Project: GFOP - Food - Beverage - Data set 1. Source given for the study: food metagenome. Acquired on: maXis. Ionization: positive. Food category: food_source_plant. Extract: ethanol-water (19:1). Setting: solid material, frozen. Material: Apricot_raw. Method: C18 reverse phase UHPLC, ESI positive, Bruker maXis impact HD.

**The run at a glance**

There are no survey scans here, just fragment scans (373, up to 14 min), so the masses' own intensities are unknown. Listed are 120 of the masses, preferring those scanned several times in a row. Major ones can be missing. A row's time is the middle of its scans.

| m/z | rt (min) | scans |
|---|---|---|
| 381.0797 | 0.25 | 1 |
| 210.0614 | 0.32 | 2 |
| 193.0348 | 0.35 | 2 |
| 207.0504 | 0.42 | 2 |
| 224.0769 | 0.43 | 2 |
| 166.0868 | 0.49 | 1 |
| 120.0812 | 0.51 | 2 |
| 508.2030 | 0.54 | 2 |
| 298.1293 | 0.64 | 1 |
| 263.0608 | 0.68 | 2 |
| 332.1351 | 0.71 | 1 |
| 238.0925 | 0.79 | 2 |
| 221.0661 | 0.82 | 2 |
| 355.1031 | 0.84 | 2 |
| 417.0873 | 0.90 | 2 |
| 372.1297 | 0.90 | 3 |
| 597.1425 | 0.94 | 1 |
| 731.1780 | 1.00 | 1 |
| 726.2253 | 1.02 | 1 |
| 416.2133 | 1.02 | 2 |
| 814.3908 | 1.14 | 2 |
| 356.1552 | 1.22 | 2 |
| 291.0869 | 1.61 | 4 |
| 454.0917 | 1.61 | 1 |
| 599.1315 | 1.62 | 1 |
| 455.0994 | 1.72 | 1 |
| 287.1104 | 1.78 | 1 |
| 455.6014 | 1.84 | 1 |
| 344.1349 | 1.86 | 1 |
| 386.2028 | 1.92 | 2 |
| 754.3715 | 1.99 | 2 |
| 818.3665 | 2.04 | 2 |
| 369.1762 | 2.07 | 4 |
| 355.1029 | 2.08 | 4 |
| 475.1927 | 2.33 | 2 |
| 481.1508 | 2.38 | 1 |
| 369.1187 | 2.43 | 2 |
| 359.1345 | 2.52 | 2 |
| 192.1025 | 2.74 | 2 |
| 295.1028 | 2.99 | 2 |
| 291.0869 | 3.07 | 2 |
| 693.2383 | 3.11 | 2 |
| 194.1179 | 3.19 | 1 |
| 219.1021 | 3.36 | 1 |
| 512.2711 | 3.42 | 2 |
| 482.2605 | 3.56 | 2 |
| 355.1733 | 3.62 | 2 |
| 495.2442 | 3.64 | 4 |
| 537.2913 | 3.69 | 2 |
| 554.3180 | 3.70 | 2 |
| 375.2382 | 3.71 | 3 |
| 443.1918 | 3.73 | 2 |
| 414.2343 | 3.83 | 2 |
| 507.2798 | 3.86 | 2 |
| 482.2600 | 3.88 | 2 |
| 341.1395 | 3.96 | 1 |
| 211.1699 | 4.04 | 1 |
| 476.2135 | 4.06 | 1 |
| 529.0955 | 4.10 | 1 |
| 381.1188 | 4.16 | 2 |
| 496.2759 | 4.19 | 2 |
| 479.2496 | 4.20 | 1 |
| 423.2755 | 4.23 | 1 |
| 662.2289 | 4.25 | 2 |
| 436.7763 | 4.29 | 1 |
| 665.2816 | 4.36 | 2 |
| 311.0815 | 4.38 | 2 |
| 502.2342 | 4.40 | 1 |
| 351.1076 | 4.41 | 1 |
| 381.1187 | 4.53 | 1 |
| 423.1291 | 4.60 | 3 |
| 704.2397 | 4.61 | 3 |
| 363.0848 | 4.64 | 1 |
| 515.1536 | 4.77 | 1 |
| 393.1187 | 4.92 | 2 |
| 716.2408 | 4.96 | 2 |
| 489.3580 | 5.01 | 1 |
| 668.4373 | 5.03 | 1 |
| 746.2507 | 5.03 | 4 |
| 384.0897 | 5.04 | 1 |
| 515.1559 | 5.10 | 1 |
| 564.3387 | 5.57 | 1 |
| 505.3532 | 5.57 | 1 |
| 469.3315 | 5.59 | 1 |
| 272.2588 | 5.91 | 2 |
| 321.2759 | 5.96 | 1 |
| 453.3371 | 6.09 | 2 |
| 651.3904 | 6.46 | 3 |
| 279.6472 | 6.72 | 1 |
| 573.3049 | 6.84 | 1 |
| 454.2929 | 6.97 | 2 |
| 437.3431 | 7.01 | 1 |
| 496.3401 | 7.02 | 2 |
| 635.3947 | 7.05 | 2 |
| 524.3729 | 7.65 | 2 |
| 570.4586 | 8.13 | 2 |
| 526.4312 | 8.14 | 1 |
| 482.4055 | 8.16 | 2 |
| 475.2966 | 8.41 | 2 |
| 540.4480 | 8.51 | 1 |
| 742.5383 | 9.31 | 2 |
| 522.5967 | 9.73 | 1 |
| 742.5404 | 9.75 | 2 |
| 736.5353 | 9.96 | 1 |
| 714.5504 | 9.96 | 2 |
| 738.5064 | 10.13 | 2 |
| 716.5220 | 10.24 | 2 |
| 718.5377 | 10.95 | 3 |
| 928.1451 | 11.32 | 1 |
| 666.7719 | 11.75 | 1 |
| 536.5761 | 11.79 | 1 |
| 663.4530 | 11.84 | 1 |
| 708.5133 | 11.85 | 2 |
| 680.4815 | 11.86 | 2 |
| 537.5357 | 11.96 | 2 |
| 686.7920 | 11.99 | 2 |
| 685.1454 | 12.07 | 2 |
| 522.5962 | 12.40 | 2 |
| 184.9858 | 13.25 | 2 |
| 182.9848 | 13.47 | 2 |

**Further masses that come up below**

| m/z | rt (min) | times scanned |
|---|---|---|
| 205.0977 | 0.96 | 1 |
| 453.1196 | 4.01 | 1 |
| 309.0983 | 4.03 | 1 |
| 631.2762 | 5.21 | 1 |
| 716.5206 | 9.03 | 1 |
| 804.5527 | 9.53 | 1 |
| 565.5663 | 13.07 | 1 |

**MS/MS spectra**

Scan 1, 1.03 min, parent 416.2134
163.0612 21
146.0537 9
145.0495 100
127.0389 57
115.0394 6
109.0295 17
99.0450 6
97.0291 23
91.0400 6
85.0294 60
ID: Tentatively CCCCOC1OC(CO)C(OC2OC(CO)C(O)C(O)C2O)C(O)C1O or a related isomer (C16H30O11, [M+NH4]+).
Structure candidates for C16H30O11 [M+NH4]+, most likely first:
- CCCCOC1OC(CO)C(OC2OC(CO)C(O)C(O)C2O)C(O)C1O, p=0.34
- not listed, p=0.66
Fragment ions:
- 85.0294 C4H5O2+
- 91.0400 C3H7O3+
- 97.0291 C5H5O2+
- 99.0450 C5H7O2+
- 109.0295 C6H5O2+
- 115.0394 C5H7O3+
- 127.0389 C6H7O3+
- 145.0495 C6H9O4+
- 163.0612 C6H11O5+

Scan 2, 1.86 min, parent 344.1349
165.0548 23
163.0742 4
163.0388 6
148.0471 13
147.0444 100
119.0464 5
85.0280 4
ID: Tentatively Coumaroyl Hexoside, O=C(C=Cc1ccc(O)cc1)OC1OC(CO)C(O)C(O)C1O or a related isomer (C15H18O8, [M+NH4]+). Likely class: Cinnamic acids and derivatives.
Fragment ions:
- 147.0444 C9H7O2+ (loss of C6H15NO6)
- 163.0388 C9H7O3+ (loss of C6H15NO5)
- 165.0548 C9H9O3+ (loss of C6H13NO5)

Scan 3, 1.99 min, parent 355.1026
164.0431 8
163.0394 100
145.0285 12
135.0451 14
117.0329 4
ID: [M+H]+, C16H18O9, O=C(C=Cc1ccc(O)c(O)c1)OC1CC(O)(C(=O)O)CC(O)C1O, Chlorogenic Acid [level 2] The spectrum does not separate it from Cryptochlorogenic acid (O=C(C=Cc1ccc(O)c(O)c1)OC1C(O)CC(O)(C(=O)O)CC1O). Belongs to Organooxygen compounds.
Fragment ions:
- 117.0329 C8H5O+
- 135.0451 C8H7O2+
- 145.0285 C9H5O2+
- 163.0394 C9H7O3+ (loss of C7H12O6)

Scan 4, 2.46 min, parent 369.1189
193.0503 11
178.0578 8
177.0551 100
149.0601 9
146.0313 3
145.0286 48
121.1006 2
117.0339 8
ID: Level 2: 4-Feruloylquinic acid | C17H20O9 | [M+H]+ | OC1CC(O)(C(=O)O)CC(O)C1OC(=O)C=Cc1ccc(O)c(OC)c1 The isomer 3-O-Feruloylquinic acid (COc1cc(C=CC(=O)OC2CC(O)(C(=O)O)CC(O)C2O)ccc1O) fits about as well. (Organic oxygen compounds / Organooxygen compounds).
Fragment ions:
- 117.0339 C8H5O+
- 145.0286 C9H5O2+
- 149.0601 C9H9O2+
- 177.0551 C10H9O3+ (loss of C7H12O6)

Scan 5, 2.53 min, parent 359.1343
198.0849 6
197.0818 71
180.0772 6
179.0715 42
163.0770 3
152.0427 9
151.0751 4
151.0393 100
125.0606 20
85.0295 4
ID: Tentatively COc1cc(C(=O)CCOC2OC(CO)C(O)C(O)C2O)ccc1O or a related isomer (C16H22O9, [M+H]+).
Structure candidates for C16H22O9 [M+H]+, most likely first:
- COc1cc(C(=O)CCOC2OC(CO)C(O)C(O)C2O)ccc1O, p=0.19
- not listed, p=0.81
Fragment ions:
- 125.0606 C7H9O2+
- 151.0393 C8H7O3+
- 151.0751 C9H11O2+
- 179.0715 C10H11O3+ (loss of C6H12O6)
- 197.0818 C10H13O4+ (loss of C6H10O5)

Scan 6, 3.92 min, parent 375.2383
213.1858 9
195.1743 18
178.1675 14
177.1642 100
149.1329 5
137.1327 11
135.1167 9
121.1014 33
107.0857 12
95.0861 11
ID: Tentatively Tsangane L 3-glucoside, CC1=C(CCC(C)O)C(C)(C)CC(OC2OC(CO)C(O)C(O)C2O)C1 or a related isomer (C19H34O7, [M+H]+). Likely class: Prenol lipids.
Structure candidates for C19H34O7 [M+H]+, most likely first:
- Tsangane L 3-glucoside, CC1=C(CCC(C)O)C(C)(C)CC(OC2OC(CO)C(O)C(O)C2O)C1, p=0.34
- CC1=C(CCC(C)OC2OC(CO)C(O)C(O)C2O)C(C)(C)CC(O)C1, p=0.12
- not listed, p=0.54
Fragment ions:
- 95.0861 C7H11+
- 107.0857 C8H11+
- 121.1014 C9H13+
- 135.1167 C10H15+
- 137.1327 C10H17+
- 149.1329 C11H17+
- 177.1642 C13H21+ (loss of C6H14O7)
- 195.1743 C13H23O+ (loss of C6H12O6)
- 213.1858 C13H25O2+ (loss of C6H10O5)

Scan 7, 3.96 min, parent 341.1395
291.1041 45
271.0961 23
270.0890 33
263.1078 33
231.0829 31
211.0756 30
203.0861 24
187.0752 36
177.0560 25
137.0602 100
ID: [M+H-H2O]+ of C20H22O6; probably pinoresinol, COc1cc(C2OCC3C(c4ccc(O)c(OC)c4)OCC23)ccc1O or a near isomer.
Structure candidates for C20H22O6 [M+H-H2O]+, most likely first:
- pinoresinol, COc1cc(C2OCC3C(c4ccc(O)c(OC)c4)OCC23)ccc1O, p=0.29
- COc1ccc(C2OCC3C(c4ccc(OC)c(O)c4)OCC23)cc1O, p=0.07
- COc1cc(C2c3cc(O)c(OC)cc3CC3C(O)OCC23)ccc1O, p=0.04
- not listed, p=0.60
Fragment ions:
- 137.0602 C8H9O2+
- 177.0560 C10H9O3+ (loss of C10H12O2)
- 187.0752 C12H11O2+ (loss of C8H10O3)
- 203.0861 C16H11+ (loss of C4H10O5)
- 211.0756 C14H11O2+ (loss of C6H10O3)
- 263.1078 C18H15O2+ (loss of C2H6O3)
- 270.0890 C16H14O4+•
- 271.0961 C16H15O4+ (loss of C4H6O)

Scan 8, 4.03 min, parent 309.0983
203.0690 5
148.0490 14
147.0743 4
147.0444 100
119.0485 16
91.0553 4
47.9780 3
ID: Tentatively O=C(C=Cc1ccc(O)cc1)OC1C(O)OC(CO)C(O)C1O or a related isomer (C15H18O8, [M+H-H2O]+). Likely class: Cinnamic acids and derivatives.
Fragment ions:
- 119.0485 C8H7O+ (loss of C7H10O6)
- 147.0444 C9H7O2+ (loss of C6H10O5)

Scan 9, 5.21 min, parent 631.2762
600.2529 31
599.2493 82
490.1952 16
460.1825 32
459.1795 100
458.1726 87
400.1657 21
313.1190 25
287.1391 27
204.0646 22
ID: Tentatively C=CC1=C(C)C(=Cc2[nH]c(C3c4[nH]c(CC5NC(=O)C(C)=C5CCO)c(C)c4C(=O)C3C(=O)OC)c(CCC(=O)O)c2C)NC1=O (C34H38N4O8, [M+H]+). Likely class: Tetrapyrroles and derivatives.
Structure candidates for C34H38N4O8 [M+H]+, most likely first:
- C=CC1=C(C)C(=Cc2[nH]c(C3c4[nH]c(CC5NC(=O)C(C)=C5CCO)c(C)c4C(=O)C3C(=O)OC)c(CCC(=O)O)c2C)NC1=O, p=0.67
- C=CC1=C(C)C(c2[nH]c(C3c4[nH]c(Cc5[nH]c(C=O)c(C)c5CCO)c(C)c4C(=O)C3C(=O)OC)c(CCC(=O)O)c2C)NC1=O, p=0.04
- not listed, p=0.29
Fragment ions:
- 204.0646 C9H8N4O2+•
- 287.1391 C16H19N2O3+
- 313.1190 C17H17N2O4+
- 400.1657 C24H22N3O3+
- 458.1726 C26H24N3O5+ (loss of C8H15NO3)
- 599.2493 C33H35N4O7+ (loss of CH4O)

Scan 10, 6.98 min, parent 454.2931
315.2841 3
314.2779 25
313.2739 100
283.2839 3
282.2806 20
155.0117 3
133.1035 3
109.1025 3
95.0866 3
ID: LPE 16:0, C21H44NO7P, [M+H]+; lysophosphatidylethanolamine by its class-specific fragments.
Fragment ions:
- 282.2806 C18H36NO+ (loss of C3H9O6P)
- 313.2739 C19H37O3+ (loss of C2H8NO4P)

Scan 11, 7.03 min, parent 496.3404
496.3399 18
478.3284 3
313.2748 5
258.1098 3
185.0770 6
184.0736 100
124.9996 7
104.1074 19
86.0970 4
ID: LPC 16:0, C24H50NO7P, [M+H]+; lysophosphatidylcholine by its class-specific fragments.
Fragment ions:
- 104.1074 C5H14NO+
- 124.9996 C2H6O4P+
- 184.0736 C5H15NO4P+
- 313.2748 C19H37O3+ (loss of C5H14NO4P)
- 496.3399 precursor

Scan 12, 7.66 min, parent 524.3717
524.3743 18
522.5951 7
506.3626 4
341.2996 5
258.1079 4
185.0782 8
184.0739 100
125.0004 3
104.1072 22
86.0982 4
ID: LPC 18:0, C26H54NO7P, [M+H]+; lysophosphatidylcholine by its class-specific fragments.
Fragment ions:
- 104.1072 C5H14NO+
- 184.0739 C5H15NO4P+
- 506.3626 C26H53NO6P+ (loss of H2O)
- 524.3743 precursor

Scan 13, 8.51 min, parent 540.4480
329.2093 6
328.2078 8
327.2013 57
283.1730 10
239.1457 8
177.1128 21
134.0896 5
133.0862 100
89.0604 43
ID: Tentatively CCCCCCCCCCCCCCOCCOCCOCCOCCOCCOCCOCCO or a related isomer (C28H58O8, [M+NH4]+). Likely class: Organooxygen compounds.
Fragment ions:
- 327.2013 C14H31O8+

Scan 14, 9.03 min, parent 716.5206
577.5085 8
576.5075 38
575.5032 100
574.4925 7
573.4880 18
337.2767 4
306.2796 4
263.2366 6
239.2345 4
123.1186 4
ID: PE 34:2, C39H74NO8P, [M+H]+; phosphatidylethanolamine by its class-specific fragments.
Fragment ions:
- 263.2366 C18H31O+
- 306.2796 C20H36NO+
- 573.4880 C37H65O4+
- 575.5032 C37H67O4+ (loss of C2H8NO4P)

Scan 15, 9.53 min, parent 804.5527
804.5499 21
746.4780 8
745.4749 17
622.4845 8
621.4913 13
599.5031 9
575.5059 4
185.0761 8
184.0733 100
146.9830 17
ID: Lipid PC 38:7 (C46H78NO8P, [M+H]+); chains and positions are not fixed.
Fragment ions:
- 184.0733 C5H15NO4P+
- 575.5059 C37H67O4+
- 599.5031 C39H67O4+
- 621.4913 C41H65O4+ (loss of C5H14NO4P)
- 804.5499 precursor

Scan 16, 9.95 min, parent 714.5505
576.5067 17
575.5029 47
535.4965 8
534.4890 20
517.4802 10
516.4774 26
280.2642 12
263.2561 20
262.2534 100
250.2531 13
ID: A weak lead: HexCer 34:2;O3, C40H75NO9, [M+H]+.
Fragment ions:
- 250.2531 C17H32N+
- 262.2534 C18H32N+
- 280.2642 C18H34NO+
- 516.4774 C34H62NO2+ (loss of C6H14O7)
- 534.4890 C34H64NO3+ (loss of C6H12O6)
- 575.5029 C37H67O4+ (loss of C3H9NO5)

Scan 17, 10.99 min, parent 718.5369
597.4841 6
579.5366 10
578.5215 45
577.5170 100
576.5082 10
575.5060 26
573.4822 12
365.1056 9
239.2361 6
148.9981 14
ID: [M+H]+ of PE 34:1, C39H76NO8P (rule-based lipid annotation).
Fragment ions:
- 575.5060 C37H67O4+
- 579.5366 C37H71O4+ (loss of C2H6NO4P)
- 597.4841 C32H70O7P+ (loss of C7H7NO)

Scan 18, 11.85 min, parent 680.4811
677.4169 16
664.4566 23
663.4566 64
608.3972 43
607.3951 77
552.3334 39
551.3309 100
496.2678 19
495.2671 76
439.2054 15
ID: [M+NH4]+ of C42H63O4P, probably Tris(2,4-di-tert-butylphenyl)phosphate, CC(C)(C)c1ccc(OP(=O)(Oc2ccc(C(C)(C)C)cc2C(C)(C)C)Oc2ccc(C(C)(C)C)cc2C(C)(C)C)c(C(C)(C)C)c1. Likely class: Organic phosphoric acids and derivatives.
Structure candidates for C42H63O4P [M+NH4]+, most likely first:
- Tris(2,4-di-tert-butylphenyl)phosphate, CC(C)(C)c1ccc(OP(=O)(Oc2ccc(C(C)(C)C)cc2C(C)(C)C)Oc2ccc(C(C)(C)C)cc2C(C)(C)C)c(C(C)(C)C)c1, p=0.80
- not listed, p=0.20
Fragment ions:
- 439.2054 C26H32O4P+
- 495.2671 C30H40O4P+ (loss of C12H27N)
- 551.3309 C34H48O4P+ (loss of C8H19N)
- 607.3951 C38H56O4P+ (loss of C4H11N)
- 608.3972 C38H57O4P+•
- 663.4566 C42H64O4P+ (loss of NH3)

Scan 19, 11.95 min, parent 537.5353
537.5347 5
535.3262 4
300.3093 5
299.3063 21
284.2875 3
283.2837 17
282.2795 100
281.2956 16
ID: Tentatively N-[2-(hexadecanoylamino)ethyl]hexadecanamide, CCCCCCCCCCCCCCCC(=O)NCCNC(=O)CCCCCCCCCCCCCCC or a related isomer (C34H68N2O2, [M+H]+). Likely class: Fatty Acyls.
Fragment ions:
- 281.2956 C18H37N2+
- 282.2795 C18H36NO+
- 299.3063 C18H39N2O+
- 537.5347 precursor

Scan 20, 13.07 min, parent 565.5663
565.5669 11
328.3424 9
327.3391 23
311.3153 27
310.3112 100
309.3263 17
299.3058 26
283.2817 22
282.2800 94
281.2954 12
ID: Tentatively N-[2-(hexadecanoylamino)ethyl]octadecanamide, CCCCCCCCCCCCCCCCCC(=O)NCCNC(=O)CCCCCCCCCCCCCCC or a related isomer (C36H72N2O2, [M+H]+). Likely class: Fatty Acyls.
Fragment ions:
- 281.2954 C18H37N2+
- 282.2800 C18H36NO+
- 299.3058 C18H39N2O+
- 309.3263 C20H41N2+
- 310.3112 C20H40NO+
- 327.3391 C20H43N2O+
- 565.5669 precursor

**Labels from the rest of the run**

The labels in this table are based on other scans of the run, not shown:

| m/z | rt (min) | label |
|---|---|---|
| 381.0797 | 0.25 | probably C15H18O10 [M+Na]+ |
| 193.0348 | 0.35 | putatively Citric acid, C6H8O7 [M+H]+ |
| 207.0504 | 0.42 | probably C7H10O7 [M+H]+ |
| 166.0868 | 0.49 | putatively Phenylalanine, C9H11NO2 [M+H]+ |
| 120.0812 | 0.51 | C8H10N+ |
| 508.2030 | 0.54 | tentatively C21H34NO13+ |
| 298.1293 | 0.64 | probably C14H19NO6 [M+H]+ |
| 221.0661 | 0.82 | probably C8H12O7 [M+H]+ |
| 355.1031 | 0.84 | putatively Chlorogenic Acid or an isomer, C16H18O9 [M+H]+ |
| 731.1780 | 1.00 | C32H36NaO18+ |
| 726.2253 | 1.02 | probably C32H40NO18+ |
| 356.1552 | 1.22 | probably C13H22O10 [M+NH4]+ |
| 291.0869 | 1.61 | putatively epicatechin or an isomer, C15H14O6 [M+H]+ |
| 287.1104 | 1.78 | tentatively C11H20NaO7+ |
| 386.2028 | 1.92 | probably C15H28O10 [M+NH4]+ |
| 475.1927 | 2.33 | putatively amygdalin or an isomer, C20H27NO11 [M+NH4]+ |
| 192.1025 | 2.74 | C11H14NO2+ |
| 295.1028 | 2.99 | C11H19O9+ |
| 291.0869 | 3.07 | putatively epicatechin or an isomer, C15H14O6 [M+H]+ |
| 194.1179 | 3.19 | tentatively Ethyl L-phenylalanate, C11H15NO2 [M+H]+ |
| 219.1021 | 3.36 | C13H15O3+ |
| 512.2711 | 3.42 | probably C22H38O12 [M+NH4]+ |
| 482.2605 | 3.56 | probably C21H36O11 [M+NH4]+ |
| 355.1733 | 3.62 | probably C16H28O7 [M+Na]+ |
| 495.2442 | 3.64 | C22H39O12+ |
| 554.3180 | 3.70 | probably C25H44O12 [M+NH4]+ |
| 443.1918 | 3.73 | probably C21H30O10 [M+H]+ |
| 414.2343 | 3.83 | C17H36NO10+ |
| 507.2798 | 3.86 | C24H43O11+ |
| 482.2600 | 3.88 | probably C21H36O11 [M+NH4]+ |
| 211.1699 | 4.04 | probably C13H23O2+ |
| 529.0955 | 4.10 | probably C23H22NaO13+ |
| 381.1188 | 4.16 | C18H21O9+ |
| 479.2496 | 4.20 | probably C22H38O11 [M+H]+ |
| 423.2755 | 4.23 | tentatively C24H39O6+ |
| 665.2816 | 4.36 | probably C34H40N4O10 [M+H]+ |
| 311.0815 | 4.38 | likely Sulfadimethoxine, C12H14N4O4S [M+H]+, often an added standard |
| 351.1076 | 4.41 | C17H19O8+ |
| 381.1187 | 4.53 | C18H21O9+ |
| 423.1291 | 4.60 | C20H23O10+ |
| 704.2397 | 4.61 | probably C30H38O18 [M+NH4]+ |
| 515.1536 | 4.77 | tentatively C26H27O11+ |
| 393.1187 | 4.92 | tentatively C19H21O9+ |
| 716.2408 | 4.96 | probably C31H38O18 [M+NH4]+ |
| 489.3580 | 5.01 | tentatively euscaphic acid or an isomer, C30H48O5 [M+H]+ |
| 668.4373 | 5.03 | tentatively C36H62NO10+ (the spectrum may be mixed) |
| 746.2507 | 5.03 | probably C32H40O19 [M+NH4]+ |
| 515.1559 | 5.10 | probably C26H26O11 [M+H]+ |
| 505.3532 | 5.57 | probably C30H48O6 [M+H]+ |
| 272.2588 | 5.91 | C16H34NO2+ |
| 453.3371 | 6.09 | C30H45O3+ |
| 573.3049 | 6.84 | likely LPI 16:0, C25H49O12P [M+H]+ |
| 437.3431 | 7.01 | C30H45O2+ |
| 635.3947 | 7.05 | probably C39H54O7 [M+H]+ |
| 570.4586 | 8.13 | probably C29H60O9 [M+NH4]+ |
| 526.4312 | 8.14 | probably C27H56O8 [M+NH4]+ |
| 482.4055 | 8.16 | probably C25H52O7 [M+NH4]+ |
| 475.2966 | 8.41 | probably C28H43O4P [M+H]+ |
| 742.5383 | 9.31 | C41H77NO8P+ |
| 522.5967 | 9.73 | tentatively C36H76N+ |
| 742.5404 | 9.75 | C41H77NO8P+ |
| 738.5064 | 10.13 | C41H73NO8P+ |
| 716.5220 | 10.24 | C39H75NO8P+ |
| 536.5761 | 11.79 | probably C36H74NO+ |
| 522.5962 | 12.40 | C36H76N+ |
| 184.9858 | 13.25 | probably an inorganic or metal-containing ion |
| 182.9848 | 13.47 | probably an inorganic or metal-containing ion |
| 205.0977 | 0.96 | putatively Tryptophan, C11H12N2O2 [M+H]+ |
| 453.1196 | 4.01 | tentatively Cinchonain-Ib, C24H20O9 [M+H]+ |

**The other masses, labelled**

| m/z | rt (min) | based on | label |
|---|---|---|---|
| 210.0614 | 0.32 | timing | probably [M+NH4]+ of the molecule that gives 193.0348 (putatively Citric acid) |
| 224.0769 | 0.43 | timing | probably [M+NH4]+ of the molecule that gives 207.0504 (C7H10O7) |
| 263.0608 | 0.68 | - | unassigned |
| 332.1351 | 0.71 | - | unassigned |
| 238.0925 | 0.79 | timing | probably [M+NH4]+ of the molecule that gives 221.0661 (C8H12O7) |
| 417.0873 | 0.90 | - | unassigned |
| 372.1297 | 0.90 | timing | probably [M+NH4]+ of the molecule that gives 355.1031 (putatively Chlorogenic Acid or an isomer) |
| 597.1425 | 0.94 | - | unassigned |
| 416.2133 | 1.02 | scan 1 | tentatively CCCCOC1OC(CO)C(OC2OC(CO)C(O)C(O)C2O)C(O)C1O or an isomer, C16H30O11 [M+NH4]+ |
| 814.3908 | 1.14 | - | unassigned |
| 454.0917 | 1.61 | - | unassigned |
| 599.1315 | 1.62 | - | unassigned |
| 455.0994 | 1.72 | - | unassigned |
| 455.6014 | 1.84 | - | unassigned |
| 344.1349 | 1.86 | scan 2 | tentatively Coumaroyl Hexoside or an isomer, C15H18O8 [M+NH4]+ |
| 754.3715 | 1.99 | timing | probably [2M+NH4]+ of the molecule that gives 386.2028 (C15H28O10) |
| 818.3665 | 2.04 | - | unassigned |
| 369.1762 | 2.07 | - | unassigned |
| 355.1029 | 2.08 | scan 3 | putatively Chlorogenic Acid or an isomer, C16H18O9 [M+H]+ |
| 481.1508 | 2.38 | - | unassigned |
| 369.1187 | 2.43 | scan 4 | putatively 4-Feruloylquinic acid or an isomer, C17H20O9 [M+H]+ |
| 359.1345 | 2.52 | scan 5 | tentatively COc1cc(C(=O)CCOC2OC(CO)C(O)C(O)C2O)ccc1O or an isomer, C16H22O9 [M+H]+ |
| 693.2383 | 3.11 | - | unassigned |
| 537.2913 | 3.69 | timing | probably [M+H]+ of the molecule that gives 554.3180 (C25H44O12) |
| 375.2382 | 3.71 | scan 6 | tentatively Tsangane L 3-glucoside or an isomer, C19H34O7 [M+H]+ |
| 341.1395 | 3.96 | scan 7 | likely pinoresinol or an isomer, C20H22O6 [M+H-H2O]+ |
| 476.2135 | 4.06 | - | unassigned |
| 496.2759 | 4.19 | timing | probably [M+NH4]+ of the molecule that gives 479.2496 (C22H38O11) |
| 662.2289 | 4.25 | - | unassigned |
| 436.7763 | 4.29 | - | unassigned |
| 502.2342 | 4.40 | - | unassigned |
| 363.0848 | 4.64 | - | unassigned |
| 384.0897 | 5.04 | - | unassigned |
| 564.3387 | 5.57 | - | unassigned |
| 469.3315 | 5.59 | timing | probably [M+H-2H2O]+ of the molecule that gives 505.3532 (C30H48O6) |
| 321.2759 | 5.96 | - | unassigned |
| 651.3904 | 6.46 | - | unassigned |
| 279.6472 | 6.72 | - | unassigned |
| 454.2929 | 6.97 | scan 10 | LPE 16:0, C21H44NO7P [M+H]+ |
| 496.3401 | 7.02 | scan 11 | LPC 16:0, C24H50NO7P [M+H]+ |
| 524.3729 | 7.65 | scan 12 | LPC 18:0, C26H54NO7P [M+H]+ |
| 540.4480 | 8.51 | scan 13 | tentatively CCCCCCCCCCCCCCOCCOCCOCCOCCOCCOCCOCCO or an isomer, C28H58O8 [M+NH4]+, usually a lab contaminant |
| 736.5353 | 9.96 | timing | probably [M+Na]+ of the molecule that gives 714.5504 (tentatively HexCer 34:2;O3) |
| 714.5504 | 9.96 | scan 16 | tentatively HexCer 34:2;O3, C40H75NO9 [M+H]+ |
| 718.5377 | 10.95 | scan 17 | PE 34:1, C39H76NO8P [M+H]+ |
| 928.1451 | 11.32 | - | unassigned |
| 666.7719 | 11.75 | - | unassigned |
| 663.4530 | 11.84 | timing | probably [M+H]+ of the molecule that gives 680.4815 (likely Tris(2,4-di-tert-butylphenyl)phosphate), usually a lab contaminant |
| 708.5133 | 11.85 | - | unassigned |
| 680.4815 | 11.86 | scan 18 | likely Tris(2,4-di-tert-butylphenyl)phosphate, C42H63O4P [M+NH4]+, usually a lab contaminant |
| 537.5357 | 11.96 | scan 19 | tentatively N-[2-(hexadecanoylamino)ethyl]hexadecanamide or an isomer, C34H68N2O2 [M+H]+, usually a lab contaminant |
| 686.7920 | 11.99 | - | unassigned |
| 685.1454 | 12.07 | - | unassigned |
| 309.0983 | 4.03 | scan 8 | tentatively O=C(C=Cc1ccc(O)cc1)OC1C(O)OC(CO)C(O)C1O or an isomer, C15H18O8 [M+H-H2O]+ |
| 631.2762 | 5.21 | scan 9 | tentatively C=CC1=C(C)C(=Cc2[nH]c(C3c4[nH]c(CC5NC(=O)C(C)=C5CCO)c(C)c4C(=O)C3C(=O)OC)c(CCC(=O)O)c2C)NC1=O, C34H38N4O8 [M+H]+ |
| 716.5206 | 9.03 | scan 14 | PE 34:2, C39H74NO8P [M+H]+ |
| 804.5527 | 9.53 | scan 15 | PC 38:7, C46H78NO8P [M+H]+ |
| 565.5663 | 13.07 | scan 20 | tentatively N-[2-(hexadecanoylamino)ethyl]octadecanamide or an isomer, C36H72N2O2 [M+H]+, usually a lab contaminant |

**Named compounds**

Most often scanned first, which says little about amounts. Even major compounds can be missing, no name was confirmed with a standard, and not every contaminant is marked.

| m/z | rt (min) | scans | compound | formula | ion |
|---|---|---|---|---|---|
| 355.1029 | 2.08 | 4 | putatively Chlorogenic Acid or an isomer | C16H18O9 | [M+H]+ |
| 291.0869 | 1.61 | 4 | putatively epicatechin or an isomer | C15H14O6 | [M+H]+ |
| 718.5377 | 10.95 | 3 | PE 34:1 | C39H76NO8P | [M+H]+ |
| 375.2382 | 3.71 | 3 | tentatively Tsangane L 3-glucoside or an isomer | C19H34O7 | [M+H]+ |
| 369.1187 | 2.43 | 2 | putatively 4-Feruloylquinic acid or an isomer | C17H20O9 | [M+H]+ |
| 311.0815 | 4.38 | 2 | likely Sulfadimethoxine, often an added standard | C12H14N4O4S | [M+H]+ |
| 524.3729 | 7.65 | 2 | LPC 18:0 | C26H54NO7P | [M+H]+ |
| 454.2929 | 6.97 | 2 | LPE 16:0 | C21H44NO7P | [M+H]+ |
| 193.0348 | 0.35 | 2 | putatively Citric acid | C6H8O7 | [M+H]+ |
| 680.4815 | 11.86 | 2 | likely Tris(2,4-di-tert-butylphenyl)phosphate, usually a lab contaminant | C42H63O4P | [M+NH4]+ |
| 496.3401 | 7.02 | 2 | LPC 16:0 | C24H50NO7P | [M+H]+ |
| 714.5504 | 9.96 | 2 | tentatively HexCer 34:2;O3 | C40H75NO9 | [M+H]+ |
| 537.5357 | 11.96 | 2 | tentatively N-[2-(hexadecanoylamino)ethyl]hexadecanamide or an isomer, usually a lab contaminant | C34H68N2O2 | [M+H]+ |
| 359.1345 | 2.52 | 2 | tentatively COc1cc(C(=O)CCOC2OC(CO)C(O)C(O)C2O)ccc1O or an isomer | C16H22O9 | [M+H]+ |
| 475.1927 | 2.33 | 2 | putatively amygdalin or an isomer | C20H27NO11 | [M+NH4]+ |
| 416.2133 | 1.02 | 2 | tentatively CCCCOC1OC(CO)C(OC2OC(CO)C(O)C(O)C2O)C(O)C1O or an isomer | C16H30O11 | [M+NH4]+ |
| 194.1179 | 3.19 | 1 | tentatively Ethyl L-phenylalanate | C11H15NO2 | [M+H]+ |
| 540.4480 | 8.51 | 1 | tentatively CCCCCCCCCCCCCCOCCOCCOCCOCCOCCOCCOCCO or an isomer, usually a lab contaminant | C28H58O8 | [M+NH4]+ |
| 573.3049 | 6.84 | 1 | likely LPI 16:0 | C25H49O12P | [M+H]+ |
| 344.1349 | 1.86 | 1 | tentatively Coumaroyl Hexoside or an isomer | C15H18O8 | [M+NH4]+ |
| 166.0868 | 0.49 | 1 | putatively Phenylalanine | C9H11NO2 | [M+H]+ |
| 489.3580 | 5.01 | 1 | tentatively euscaphic acid or an isomer | C30H48O5 | [M+H]+ |
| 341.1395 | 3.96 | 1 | likely pinoresinol or an isomer | C20H22O6 | [M+H-H2O]+ |
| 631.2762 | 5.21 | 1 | tentatively C=CC1=C(C)C(=Cc2[nH]c(C3c4[nH]c(CC5NC(=O)C(C)=C5CCO)c(C)c4C(=O)C3C(=O)OC)c(CCC(=O)O)c2C)NC1=O | C34H38N4O8 | [M+H]+ |
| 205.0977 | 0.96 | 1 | putatively Tryptophan | C11H12N2O2 | [M+H]+ |
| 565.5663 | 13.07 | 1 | tentatively N-[2-(hexadecanoylamino)ethyl]octadecanamide or an isomer, usually a lab contaminant | C36H72N2O2 | [M+H]+ |
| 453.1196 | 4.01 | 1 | tentatively Cinchonain-Ib | C24H20O9 | [M+H]+ |
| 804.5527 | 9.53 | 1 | PC 38:7 | C46H78NO8P | [M+H]+ |
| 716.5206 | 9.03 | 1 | PE 34:2 | C39H74NO8P | [M+H]+ |
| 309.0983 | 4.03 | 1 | tentatively O=C(C=Cc1ccc(O)cc1)OC1C(O)OC(CO)C(O)C1O or an isomer | C15H18O8 | [M+H-H2O]+ |